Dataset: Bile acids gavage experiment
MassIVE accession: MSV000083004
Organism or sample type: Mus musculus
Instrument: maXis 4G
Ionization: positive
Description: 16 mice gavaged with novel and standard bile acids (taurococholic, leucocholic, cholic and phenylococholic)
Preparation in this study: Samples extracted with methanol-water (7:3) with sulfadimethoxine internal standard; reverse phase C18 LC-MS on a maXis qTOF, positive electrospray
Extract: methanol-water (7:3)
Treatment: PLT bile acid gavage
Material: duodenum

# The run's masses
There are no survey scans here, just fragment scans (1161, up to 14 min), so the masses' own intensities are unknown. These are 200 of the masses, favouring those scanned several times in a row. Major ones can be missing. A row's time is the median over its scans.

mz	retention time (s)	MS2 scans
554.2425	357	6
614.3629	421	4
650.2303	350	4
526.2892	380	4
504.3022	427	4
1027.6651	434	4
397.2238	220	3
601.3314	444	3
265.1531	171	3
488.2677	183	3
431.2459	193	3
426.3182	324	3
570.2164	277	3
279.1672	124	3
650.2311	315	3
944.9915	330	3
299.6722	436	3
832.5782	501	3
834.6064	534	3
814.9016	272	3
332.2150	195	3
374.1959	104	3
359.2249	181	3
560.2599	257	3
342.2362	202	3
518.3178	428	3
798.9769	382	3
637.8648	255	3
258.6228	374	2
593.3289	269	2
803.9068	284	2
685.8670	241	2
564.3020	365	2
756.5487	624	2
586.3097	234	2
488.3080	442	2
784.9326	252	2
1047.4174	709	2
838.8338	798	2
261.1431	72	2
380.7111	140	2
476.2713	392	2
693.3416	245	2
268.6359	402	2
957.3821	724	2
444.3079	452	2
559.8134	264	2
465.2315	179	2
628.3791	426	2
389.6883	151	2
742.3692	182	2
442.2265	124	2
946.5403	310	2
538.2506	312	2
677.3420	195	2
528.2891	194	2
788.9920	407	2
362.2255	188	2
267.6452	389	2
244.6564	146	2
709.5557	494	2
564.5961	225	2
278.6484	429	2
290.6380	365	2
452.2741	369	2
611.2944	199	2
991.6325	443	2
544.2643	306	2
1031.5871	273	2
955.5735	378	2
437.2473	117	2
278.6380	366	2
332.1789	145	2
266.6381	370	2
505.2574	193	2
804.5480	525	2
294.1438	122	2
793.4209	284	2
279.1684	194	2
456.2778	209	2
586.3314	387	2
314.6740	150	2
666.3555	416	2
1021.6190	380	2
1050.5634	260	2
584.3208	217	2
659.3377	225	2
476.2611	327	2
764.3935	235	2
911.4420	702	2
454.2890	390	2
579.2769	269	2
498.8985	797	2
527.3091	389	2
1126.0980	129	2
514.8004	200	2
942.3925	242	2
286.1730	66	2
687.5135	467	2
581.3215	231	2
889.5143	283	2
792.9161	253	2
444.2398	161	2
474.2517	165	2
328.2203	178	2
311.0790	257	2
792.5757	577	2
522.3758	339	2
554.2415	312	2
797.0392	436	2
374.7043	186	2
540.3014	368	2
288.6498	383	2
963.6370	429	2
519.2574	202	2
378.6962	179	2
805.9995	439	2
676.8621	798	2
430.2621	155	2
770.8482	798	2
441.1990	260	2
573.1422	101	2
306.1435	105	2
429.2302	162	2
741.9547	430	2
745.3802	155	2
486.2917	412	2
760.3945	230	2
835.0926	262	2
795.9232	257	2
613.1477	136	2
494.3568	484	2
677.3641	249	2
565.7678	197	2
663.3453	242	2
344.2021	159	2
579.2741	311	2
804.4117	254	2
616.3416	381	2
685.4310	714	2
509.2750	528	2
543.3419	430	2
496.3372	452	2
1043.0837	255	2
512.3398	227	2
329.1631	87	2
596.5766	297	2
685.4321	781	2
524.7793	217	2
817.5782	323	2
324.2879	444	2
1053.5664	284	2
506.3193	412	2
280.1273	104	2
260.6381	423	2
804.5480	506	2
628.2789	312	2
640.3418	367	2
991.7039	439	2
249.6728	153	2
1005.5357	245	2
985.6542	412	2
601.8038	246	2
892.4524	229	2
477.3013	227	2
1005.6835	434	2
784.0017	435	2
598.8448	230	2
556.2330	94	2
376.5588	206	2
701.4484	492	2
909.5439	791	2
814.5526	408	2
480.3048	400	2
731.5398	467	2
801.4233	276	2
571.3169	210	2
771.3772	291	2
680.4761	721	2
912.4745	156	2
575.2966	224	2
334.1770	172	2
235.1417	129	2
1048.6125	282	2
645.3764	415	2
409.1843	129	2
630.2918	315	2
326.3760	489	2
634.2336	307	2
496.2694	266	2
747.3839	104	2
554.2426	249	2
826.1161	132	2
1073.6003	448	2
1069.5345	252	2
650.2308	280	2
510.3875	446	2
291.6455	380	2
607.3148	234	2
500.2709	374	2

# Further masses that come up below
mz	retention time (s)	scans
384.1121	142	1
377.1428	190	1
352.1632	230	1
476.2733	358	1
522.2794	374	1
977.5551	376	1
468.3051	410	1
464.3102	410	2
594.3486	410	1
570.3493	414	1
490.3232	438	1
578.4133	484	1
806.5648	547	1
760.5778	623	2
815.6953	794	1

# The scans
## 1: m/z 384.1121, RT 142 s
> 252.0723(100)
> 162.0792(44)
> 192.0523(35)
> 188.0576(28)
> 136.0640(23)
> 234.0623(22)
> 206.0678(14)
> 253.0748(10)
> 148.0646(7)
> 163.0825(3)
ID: Level 2: S-N6-succinyladenosine | C14H17N5O8 | [M+H]+ | O=C(O)CC(Nc1ncnc2c1ncn2C1OC(CO)C(O)C1O)C(=O)O. Class: Nucleosides, nucleotides, and analogues / Purine nucleosides.
Annotated peaks:
136.0640: C7H8N2O+•
162.0792: C9H10N2O+•
188.0576: C8H6N5O+
192.0523: C7H6N5O2+
206.0678: C8H8N5O2+
234.0623: C9H8N5O3+
252.0723: C9H10N5O4+ (piece *n1cnc2c(NC(CC(=O)O)C(=O)O)ncnc21)

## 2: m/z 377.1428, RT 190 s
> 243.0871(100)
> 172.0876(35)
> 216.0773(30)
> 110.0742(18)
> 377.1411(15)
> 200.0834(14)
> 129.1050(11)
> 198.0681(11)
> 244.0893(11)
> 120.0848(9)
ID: Likely Riboflavin, Cc1cc2nc3c(=O)[nH]c(=O)nc-3n(CC(O)C(O)C(O)CO)c2cc1C (C17H20N4O6, [M+H]+). (p = 0.86). Likely class: Pteridines and derivatives.
Annotated peaks:
172.0876: C10H10N3+
198.0681: C13H10O2+•
200.0834: C13H12O2+•
216.0773: C11H10N3O2+
Candidates for C17H20N4O6 [M+H]+, with the chance of each:
Riboflavin, Cc1cc2nc3c(=O)[nH]c(=O)nc-3n(CC(O)C(O)C(O)CO)c2cc1C 0.86
other 0.14

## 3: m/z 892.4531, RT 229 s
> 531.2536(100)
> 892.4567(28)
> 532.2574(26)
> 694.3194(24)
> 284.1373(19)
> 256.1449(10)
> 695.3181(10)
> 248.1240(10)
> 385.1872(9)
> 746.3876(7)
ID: [M+H]+ of C44H61N9O11; probably CC(C)C(N)C(=O)NC(C(=O)NC(Cc1ccc(O)cc1)C(=O)N1CCCC1C(=O)NC(Cc1c[nH]c2ccccc12)C(=O)NC(C(=O)NC(CCC(N)=O)C(=O)O)C(C)O)C(C)C or a near isomer. (p = 0.76). Likely class: Polypeptides.
Annotated peaks:
248.1240: C9H18N3O5+
256.1449: C15H18N3O+
284.1373: C12H14N9+
694.3194: C34H44N7O9+
892.4567: C44H62N9O11+ (precursor)

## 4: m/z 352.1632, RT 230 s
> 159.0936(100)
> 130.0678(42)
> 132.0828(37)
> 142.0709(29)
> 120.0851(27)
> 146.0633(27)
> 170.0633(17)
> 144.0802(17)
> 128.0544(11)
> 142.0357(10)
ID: [M+H]+ of C20H21N3O3; probably Trp-Phe, NC(Cc1c[nH]c2ccccc12)C(=O)NC(Cc1ccccc1)C(=O)O or a near isomer. Some main peaks are unassigned, so the spectrum may be mixed.

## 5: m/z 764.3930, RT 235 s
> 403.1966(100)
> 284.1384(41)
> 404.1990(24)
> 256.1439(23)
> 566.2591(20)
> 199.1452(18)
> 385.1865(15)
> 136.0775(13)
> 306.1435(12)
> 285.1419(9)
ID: [M+H]+ of C39H53N7O9; probably CC(C)C(N)C(=O)NC(C(=O)NC(Cc1ccc(O)cc1)C(=O)N1CCCC1C(=O)NC(Cc1c[nH]c2ccccc12)C(=O)NC(C(=O)O)C(C)O)C(C)C or a near isomer. (p = 0.73). Likely class: Polypeptides.
Annotated peaks:
199.1452: C10H19N2O2+
256.1439: C15H18N3O+
284.1384: C14H16N6O+•

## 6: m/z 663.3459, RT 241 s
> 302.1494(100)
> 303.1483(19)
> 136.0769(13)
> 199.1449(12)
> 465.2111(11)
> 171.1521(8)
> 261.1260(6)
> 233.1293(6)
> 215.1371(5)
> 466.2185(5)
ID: Tentatively Tynorphin, CC(C)C(N)C(=O)NC(C(=O)NC(Cc1ccc(O)cc1)C(=O)N1CCCC1C(=O)NC(Cc1c[nH]c2ccccc12)C(=O)O)C(C)C or a related isomer (C35H46N6O7, [M+H]+). (p = 0.62).
Annotated peaks:
199.1449: C10H19N2O2+
233.1293: C13H17N2O2+
302.1494: C16H20N3O3+
465.2111: C20H29N6O7+

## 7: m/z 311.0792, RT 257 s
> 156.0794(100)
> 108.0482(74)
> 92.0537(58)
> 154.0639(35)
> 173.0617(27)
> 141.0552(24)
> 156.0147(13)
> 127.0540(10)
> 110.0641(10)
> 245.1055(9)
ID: [M+H]+ of Sulfadimethoxine (C12H14N4O4S); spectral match. c1(N)ccc(S(=O)(=O)Nc2cc(OC)nc(OC)n2)cc1 Isomers are not excluded. Class: Benzenoids > Benzene and substituted derivatives.
Annotated peaks:
92.0537: C3H10NS+
108.0482: C3H10NOS+
127.0540: C10H7+
141.0552: C7H9O3+

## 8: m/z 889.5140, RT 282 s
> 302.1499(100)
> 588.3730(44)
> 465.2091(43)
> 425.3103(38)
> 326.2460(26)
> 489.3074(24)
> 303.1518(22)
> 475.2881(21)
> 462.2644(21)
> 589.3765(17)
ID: Tentatively CC(C)CC(N)C(=O)NC(CC(C)C)C(=O)NC(C(=O)NC(C(=O)NC(Cc1ccc(O)cc1)C(=O)N1CCCC1C(=O)NC(Cc1c[nH]c2ccccc12)C(=O)O)C(C)C)C(C)C or a related isomer (C47H68N8O9, [M+H]+). (p = 0.65). Likely class: Polypeptides.
Annotated peaks:
302.1499: C16H20N3O3+
588.3730: C26H50N7O8+

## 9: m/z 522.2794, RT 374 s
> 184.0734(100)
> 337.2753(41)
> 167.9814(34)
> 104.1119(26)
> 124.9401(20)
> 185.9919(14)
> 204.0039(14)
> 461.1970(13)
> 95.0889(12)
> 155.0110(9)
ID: A weak lead: LPS 18:2, C24H44NO9P, [M+H]+. (p = 0.56).
Annotated peaks:
155.0110: C3H8O5P+
184.0734: C5H15NO4P+
337.2753: C21H37O3+

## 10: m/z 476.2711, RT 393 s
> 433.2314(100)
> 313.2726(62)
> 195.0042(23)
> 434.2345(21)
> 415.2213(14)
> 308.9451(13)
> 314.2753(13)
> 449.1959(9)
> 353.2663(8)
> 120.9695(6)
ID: A weak lead: LPE 16:0, C21H44NO7P, [M+Na]+.

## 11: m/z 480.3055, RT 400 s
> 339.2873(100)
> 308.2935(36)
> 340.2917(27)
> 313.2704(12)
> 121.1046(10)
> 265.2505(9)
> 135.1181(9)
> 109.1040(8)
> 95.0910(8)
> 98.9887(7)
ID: [M+H]+ of LPE 18:1, C23H46NO7P (rule-based lipid annotation).

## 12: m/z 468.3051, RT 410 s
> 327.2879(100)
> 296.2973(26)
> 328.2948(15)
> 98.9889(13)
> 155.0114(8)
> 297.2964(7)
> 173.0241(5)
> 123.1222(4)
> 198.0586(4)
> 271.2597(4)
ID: Lipid: LPE 17:0 (C22H46NO7P, [M+H]+).
Annotated peaks:
155.0114: C3H8O5P+

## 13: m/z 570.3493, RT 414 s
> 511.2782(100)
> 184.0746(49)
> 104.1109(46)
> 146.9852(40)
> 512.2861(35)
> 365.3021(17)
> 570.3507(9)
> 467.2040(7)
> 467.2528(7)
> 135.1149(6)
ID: A weak lead: LPC 20:2, C28H54NO7P, [M+Na]+. (p = 0.51).
Annotated peaks:
146.9852: C4H4O4P+
365.3021: C21H42NaO3+
467.2528: C23H41NaO6P+
511.2782: C25H45NaO7P+ loss of C3H9N
570.3507: C28H54NNaO7P+ (precursor)

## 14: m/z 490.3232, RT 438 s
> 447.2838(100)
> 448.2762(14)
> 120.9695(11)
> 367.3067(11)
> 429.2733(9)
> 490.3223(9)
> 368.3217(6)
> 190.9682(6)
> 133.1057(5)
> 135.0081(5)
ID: A weak lead: LPE O-18:0, C23H50NO6P, [M+Na]+. (p = 0.53).
Annotated peaks:
120.9695: C2H2O4P+
429.2733: C21H43NaO5P+ loss of C2H7NO
447.2838: C21H45NaO6P+ loss of C2H5N
490.3223: C23H50NNaO6P+ (precursor)

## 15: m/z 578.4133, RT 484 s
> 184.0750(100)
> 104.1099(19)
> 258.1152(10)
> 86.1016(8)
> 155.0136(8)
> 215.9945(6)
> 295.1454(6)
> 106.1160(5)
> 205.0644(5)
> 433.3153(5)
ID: Likely the lipid LPC 22:1 (C30H60NO7P, [M+H]+). (p = 0.80).
Annotated peaks:
184.0750: C12H10NO+
295.1454: C16H24O3P+

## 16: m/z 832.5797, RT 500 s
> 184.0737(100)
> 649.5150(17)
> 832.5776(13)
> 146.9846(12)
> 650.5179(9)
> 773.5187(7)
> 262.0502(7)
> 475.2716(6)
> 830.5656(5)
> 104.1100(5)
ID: Likely the lipid PC 40:7 (C48H82NO8P, [M+H]+). (p = 0.70).
Annotated peaks:
146.9846: C4H4O4P+
184.0737: C5H15NO4P+
649.5150: C36H74O7P+
832.5776: C48H83NO8P+ (precursor)

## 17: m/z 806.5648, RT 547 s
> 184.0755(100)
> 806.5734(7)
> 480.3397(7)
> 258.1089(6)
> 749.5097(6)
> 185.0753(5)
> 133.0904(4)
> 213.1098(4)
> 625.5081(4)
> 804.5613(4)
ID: [M+H]+ of PC 38:6, C46H80NO8P. (p = 1.00).
Annotated peaks:
184.0755: C12H10NO+
749.5097: C43H74O8P+ loss of C3H7N
806.5734: C46H81NO8P+ (precursor)

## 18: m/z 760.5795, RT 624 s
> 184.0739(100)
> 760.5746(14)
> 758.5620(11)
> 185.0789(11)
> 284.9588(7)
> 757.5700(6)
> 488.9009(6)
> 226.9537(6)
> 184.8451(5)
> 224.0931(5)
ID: phosphatidylcholine; PC 34:1; C42H82NO8P; [M+H]+. Only the total of carbons and double bonds is known.
Annotated peaks:
184.0739: C5H15NO4P+

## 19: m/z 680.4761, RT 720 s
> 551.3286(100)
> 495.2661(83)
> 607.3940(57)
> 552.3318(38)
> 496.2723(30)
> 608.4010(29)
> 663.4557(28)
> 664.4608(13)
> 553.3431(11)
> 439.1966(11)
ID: Likely Tris(2,4-di-tert-butylphenyl)phosphate, CC(C)(C)c1ccc(OP(=O)(Oc2ccc(C(C)(C)C)cc2C(C)(C)C)Oc2ccc(C(C)(C)C)cc2C(C)(C)C)c(C(C)(C)C)c1 (C42H63O4P, [M+NH4]+). (p = 0.79). Likely class: Organic phosphoric acids and derivatives.
Annotated peaks:
495.2661: C30H40O4P+
551.3286: C34H48O4P+
553.3431: C34H50O4P+
607.3940: C38H56O4P+ loss of C4H11N
608.4010: C38H57O4P+•
663.4557: C42H64O4P+ loss of NH3
Candidates for C42H63O4P [M+NH4]+, with the chance of each:
Tris(2,4-di-tert-butylphenyl)phosphate, CC(C)(C)c1ccc(OP(=O)(Oc2ccc(C(C)(C)C)cc2C(C)(C)C)Oc2ccc(C(C)(C)C)cc2C(C)(C)C)c(C(C)(C)C)c1 0.79
other 0.21

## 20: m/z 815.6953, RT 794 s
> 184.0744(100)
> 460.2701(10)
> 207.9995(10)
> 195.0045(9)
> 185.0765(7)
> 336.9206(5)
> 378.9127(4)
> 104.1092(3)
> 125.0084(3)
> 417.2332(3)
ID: Likely the lipid SM 42:1;O2 (C47H95N2O6P, [M+H]+). (p = 0.76).
Annotated peaks:
184.0744: C5H15NO4P+

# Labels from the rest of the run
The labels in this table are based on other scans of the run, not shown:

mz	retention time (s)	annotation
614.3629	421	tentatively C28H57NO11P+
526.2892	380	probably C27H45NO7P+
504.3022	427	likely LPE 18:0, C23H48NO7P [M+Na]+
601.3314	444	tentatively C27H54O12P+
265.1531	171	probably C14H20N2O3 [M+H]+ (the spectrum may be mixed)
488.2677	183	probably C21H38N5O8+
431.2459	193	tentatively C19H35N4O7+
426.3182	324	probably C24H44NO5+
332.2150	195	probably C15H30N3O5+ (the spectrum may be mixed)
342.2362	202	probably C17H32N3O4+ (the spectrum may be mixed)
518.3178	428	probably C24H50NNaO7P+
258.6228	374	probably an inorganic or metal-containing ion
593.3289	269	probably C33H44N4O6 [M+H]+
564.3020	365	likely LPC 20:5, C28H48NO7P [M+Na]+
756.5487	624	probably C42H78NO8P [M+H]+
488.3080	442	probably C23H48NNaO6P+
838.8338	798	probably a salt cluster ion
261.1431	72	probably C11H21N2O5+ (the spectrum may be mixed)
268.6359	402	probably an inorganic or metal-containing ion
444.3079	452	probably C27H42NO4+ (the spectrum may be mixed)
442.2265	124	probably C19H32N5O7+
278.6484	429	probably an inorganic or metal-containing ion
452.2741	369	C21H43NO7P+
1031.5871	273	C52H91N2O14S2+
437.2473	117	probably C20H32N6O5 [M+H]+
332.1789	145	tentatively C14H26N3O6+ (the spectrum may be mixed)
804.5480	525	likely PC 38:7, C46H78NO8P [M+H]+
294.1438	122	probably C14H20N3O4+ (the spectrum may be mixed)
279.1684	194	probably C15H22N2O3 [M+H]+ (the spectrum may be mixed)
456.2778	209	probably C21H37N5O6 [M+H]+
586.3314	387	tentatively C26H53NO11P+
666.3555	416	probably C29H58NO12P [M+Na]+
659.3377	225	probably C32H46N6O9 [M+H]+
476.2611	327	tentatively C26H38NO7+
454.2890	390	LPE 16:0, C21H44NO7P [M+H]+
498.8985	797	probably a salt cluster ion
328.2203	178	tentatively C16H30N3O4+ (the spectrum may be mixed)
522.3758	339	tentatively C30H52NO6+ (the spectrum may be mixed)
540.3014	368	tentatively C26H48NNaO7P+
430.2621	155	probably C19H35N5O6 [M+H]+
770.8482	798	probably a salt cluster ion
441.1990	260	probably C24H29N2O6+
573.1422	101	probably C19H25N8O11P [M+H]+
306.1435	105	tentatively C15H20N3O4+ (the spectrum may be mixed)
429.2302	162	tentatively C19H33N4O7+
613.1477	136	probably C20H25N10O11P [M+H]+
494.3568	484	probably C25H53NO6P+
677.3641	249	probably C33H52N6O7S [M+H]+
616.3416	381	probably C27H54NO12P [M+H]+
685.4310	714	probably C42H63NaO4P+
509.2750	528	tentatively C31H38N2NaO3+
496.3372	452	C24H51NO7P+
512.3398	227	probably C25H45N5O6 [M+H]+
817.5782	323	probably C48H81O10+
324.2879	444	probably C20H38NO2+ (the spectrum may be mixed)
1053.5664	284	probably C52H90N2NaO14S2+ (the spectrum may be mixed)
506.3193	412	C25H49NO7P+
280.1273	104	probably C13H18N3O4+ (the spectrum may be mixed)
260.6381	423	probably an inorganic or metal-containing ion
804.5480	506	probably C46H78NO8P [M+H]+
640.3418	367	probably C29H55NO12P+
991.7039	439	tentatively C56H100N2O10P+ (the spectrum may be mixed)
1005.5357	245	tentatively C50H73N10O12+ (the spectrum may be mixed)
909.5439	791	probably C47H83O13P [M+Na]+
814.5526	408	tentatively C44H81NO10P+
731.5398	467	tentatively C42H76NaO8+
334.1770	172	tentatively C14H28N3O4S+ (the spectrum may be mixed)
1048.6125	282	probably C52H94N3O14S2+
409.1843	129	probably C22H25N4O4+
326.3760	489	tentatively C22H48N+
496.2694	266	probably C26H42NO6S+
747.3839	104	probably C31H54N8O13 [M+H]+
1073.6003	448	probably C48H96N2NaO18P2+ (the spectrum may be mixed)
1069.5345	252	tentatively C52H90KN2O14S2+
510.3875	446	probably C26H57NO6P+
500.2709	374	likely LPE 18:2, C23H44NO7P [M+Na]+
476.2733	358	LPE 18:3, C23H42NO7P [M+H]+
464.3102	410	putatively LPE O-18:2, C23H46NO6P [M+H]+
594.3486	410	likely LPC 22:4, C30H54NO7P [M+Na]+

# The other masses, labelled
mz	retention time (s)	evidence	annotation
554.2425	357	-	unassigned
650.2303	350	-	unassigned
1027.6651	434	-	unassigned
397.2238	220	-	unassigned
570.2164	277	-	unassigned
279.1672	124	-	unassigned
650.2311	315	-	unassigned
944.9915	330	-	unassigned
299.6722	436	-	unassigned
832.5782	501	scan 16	likely PC 40:7, C48H82NO8P [M+H]+
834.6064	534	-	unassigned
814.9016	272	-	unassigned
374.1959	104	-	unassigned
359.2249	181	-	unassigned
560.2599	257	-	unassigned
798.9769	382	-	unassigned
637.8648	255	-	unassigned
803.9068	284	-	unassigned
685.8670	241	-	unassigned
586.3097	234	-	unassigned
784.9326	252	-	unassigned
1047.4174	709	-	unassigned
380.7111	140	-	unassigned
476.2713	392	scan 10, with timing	probably [M+Na]+ of the molecule that gives 454.2890 (LPE 16:0)
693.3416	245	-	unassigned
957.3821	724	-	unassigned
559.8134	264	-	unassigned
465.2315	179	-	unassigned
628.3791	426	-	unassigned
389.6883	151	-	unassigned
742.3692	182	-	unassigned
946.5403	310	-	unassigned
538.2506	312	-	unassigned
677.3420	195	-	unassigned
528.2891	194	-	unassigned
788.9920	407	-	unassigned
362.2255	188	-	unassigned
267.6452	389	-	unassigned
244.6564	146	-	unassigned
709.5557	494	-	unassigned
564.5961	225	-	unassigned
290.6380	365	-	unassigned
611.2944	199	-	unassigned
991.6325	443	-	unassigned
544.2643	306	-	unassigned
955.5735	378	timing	probably [2M+H]+ of the molecule that gives 500.2709 (likely LPE 18:2)
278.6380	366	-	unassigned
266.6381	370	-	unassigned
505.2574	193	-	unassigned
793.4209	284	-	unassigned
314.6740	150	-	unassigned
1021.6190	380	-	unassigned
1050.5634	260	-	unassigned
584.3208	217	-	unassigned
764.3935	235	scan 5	likely CC(C)C(N)C(=O)NC(C(=O)NC(Cc1ccc(O)cc1)C(=O)N1CCCC1C(=O)NC(Cc1c[nH]c2ccccc12)C(=O)NC(C(=O)O)C(C)O)C(C)C or an isomer, C39H53N7O9 [M+H]+
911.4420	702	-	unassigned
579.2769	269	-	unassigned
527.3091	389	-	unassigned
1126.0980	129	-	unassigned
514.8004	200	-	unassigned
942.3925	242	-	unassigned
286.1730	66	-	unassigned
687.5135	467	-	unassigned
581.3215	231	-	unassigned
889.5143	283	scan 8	tentatively CC(C)CC(N)C(=O)NC(CC(C)C)C(=O)NC(C(=O)NC(C(=O)NC(Cc1ccc(O)cc1)C(=O)N1CCCC1C(=O)NC(Cc1c[nH]c2ccccc12)C(=O)O)C(C)C)C(C)C or an isomer, C47H68N8O9 [M+H]+
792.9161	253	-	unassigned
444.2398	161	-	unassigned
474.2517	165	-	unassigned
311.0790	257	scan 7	putatively Sulfadimethoxine, C12H14N4O4S [M+H]+, often an added standard
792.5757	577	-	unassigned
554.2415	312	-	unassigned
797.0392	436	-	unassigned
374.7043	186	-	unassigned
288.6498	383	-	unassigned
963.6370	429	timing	probably [2M+H]+ of the molecule that gives 504.3022 (likely LPE 18:0)
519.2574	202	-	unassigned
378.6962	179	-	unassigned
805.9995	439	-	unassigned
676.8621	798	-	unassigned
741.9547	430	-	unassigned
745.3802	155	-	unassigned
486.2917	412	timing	probably [M+Na]+ of the molecule that gives 464.3102 (putatively LPE O-18:2)
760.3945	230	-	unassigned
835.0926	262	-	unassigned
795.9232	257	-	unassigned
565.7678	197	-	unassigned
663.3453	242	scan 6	tentatively Tynorphin or an isomer, C35H46N6O7 [M+H]+
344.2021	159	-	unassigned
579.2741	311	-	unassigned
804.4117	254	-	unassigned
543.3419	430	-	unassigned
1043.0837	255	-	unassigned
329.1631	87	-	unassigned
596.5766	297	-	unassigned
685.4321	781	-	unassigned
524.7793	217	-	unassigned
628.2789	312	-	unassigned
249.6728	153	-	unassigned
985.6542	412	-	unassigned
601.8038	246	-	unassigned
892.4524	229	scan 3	likely CC(C)C(N)C(=O)NC(C(=O)NC(Cc1ccc(O)cc1)C(=O)N1CCCC1C(=O)NC(Cc1c[nH]c2ccccc12)C(=O)NC(C(=O)NC(CCC(N)=O)C(=O)O)C(C)O)C(C)C or an isomer, C44H61N9O11 [M+H]+
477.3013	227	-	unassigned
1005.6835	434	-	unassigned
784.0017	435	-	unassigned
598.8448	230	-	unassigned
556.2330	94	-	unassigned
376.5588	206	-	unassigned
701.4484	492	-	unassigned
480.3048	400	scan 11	LPE 18:1, C23H46NO7P [M+H]+
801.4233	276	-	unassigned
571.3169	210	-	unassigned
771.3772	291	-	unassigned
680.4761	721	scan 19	likely Tris(2,4-di-tert-butylphenyl)phosphate, C42H63O4P [M+NH4]+, usually a lab contaminant
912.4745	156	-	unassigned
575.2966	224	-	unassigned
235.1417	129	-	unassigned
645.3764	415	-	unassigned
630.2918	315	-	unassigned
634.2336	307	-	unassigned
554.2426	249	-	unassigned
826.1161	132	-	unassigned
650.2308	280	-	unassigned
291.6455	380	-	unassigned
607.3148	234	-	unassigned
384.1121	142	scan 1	putatively S-N6-succinyladenosine, C14H17N5O8 [M+H]+
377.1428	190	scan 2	likely Riboflavin, C17H20N4O6 [M+H]+
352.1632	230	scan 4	likely Trp-Phe or an isomer, C20H21N3O3 [M+H]+ (the spectrum may be mixed)
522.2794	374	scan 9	tentatively LPS 18:2, C24H44NO9P [M+H]+
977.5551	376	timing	probably [2M+Na]+ of the molecule that gives 500.2709 (likely LPE 18:2)
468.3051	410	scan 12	LPE 17:0, C22H46NO7P [M+H]+
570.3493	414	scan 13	tentatively LPC 20:2, C28H54NO7P [M+Na]+
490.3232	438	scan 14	tentatively LPE O-18:0, C23H50NO6P [M+Na]+
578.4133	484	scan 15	likely LPC 22:1, C30H60NO7P [M+H]+
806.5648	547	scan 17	PC 38:6, C46H80NO8P [M+H]+
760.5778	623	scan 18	PC 34:1, C42H82NO8P [M+H]+
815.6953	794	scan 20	likely SM 42:1;O2, C47H95N2O6P [M+H]+

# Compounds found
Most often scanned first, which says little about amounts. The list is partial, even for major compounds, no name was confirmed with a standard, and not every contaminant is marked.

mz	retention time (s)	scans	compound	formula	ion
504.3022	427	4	likely LPE 18:0	C23H48NO7P	[M+Na]+
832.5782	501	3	likely PC 40:7	C48H82NO8P	[M+H]+
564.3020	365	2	likely LPC 20:5	C28H48NO7P	[M+Na]+
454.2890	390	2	LPE 16:0	C21H44NO7P	[M+H]+
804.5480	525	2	likely PC 38:7	C46H78NO8P	[M+H]+
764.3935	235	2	likely CC(C)C(N)C(=O)NC(C(=O)NC(Cc1ccc(O)cc1)C(=O)N1CCCC1C(=O)NC(Cc1c[nH]c2ccccc12)C(=O)NC(C(=O)O)C(C)O)C(C)C or an isomer	C39H53N7O9	[M+H]+
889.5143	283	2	tentatively CC(C)CC(N)C(=O)NC(CC(C)C)C(=O)NC(C(=O)NC(C(=O)NC(Cc1ccc(O)cc1)C(=O)N1CCCC1C(=O)NC(Cc1c[nH]c2ccccc12)C(=O)O)C(C)C)C(C)C or an isomer	C47H68N8O9	[M+H]+
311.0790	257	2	putatively Sulfadimethoxine, often an added standard	C12H14N4O4S	[M+H]+
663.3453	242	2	tentatively Tynorphin or an isomer	C35H46N6O7	[M+H]+
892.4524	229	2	likely CC(C)C(N)C(=O)NC(C(=O)NC(Cc1ccc(O)cc1)C(=O)N1CCCC1C(=O)NC(Cc1c[nH]c2ccccc12)C(=O)NC(C(=O)NC(CCC(N)=O)C(=O)O)C(C)O)C(C)C or an isomer	C44H61N9O11	[M+H]+
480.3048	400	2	LPE 18:1	C23H46NO7P	[M+H]+
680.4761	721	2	likely Tris(2,4-di-tert-butylphenyl)phosphate, usually a lab contaminant	C42H63O4P	[M+NH4]+
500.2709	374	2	likely LPE 18:2	C23H44NO7P	[M+Na]+
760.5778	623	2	PC 34:1	C42H82NO8P	[M+H]+
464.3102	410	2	putatively LPE O-18:2	C23H46NO6P	[M+H]+
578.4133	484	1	likely LPC 22:1	C30H60NO7P	[M+H]+
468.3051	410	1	LPE 17:0	C22H46NO7P	[M+H]+
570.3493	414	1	tentatively LPC 20:2	C28H54NO7P	[M+Na]+
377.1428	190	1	likely Riboflavin	C17H20N4O6	[M+H]+
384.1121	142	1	putatively S-N6-succinyladenosine	C14H17N5O8	[M+H]+
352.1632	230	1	likely Trp-Phe or an isomer (the spectrum may be mixed)	C20H21N3O3	[M+H]+
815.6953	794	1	likely SM 42:1;O2	C47H95N2O6P	[M+H]+
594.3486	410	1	likely LPC 22:4	C30H54NO7P	[M+Na]+
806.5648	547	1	PC 38:6	C46H80NO8P	[M+H]+
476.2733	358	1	LPE 18:3	C23H42NO7P	[M+H]+
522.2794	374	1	tentatively LPS 18:2	C24H44NO9P	[M+H]+
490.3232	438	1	tentatively LPE O-18:0	C23H50NO6P	[M+Na]+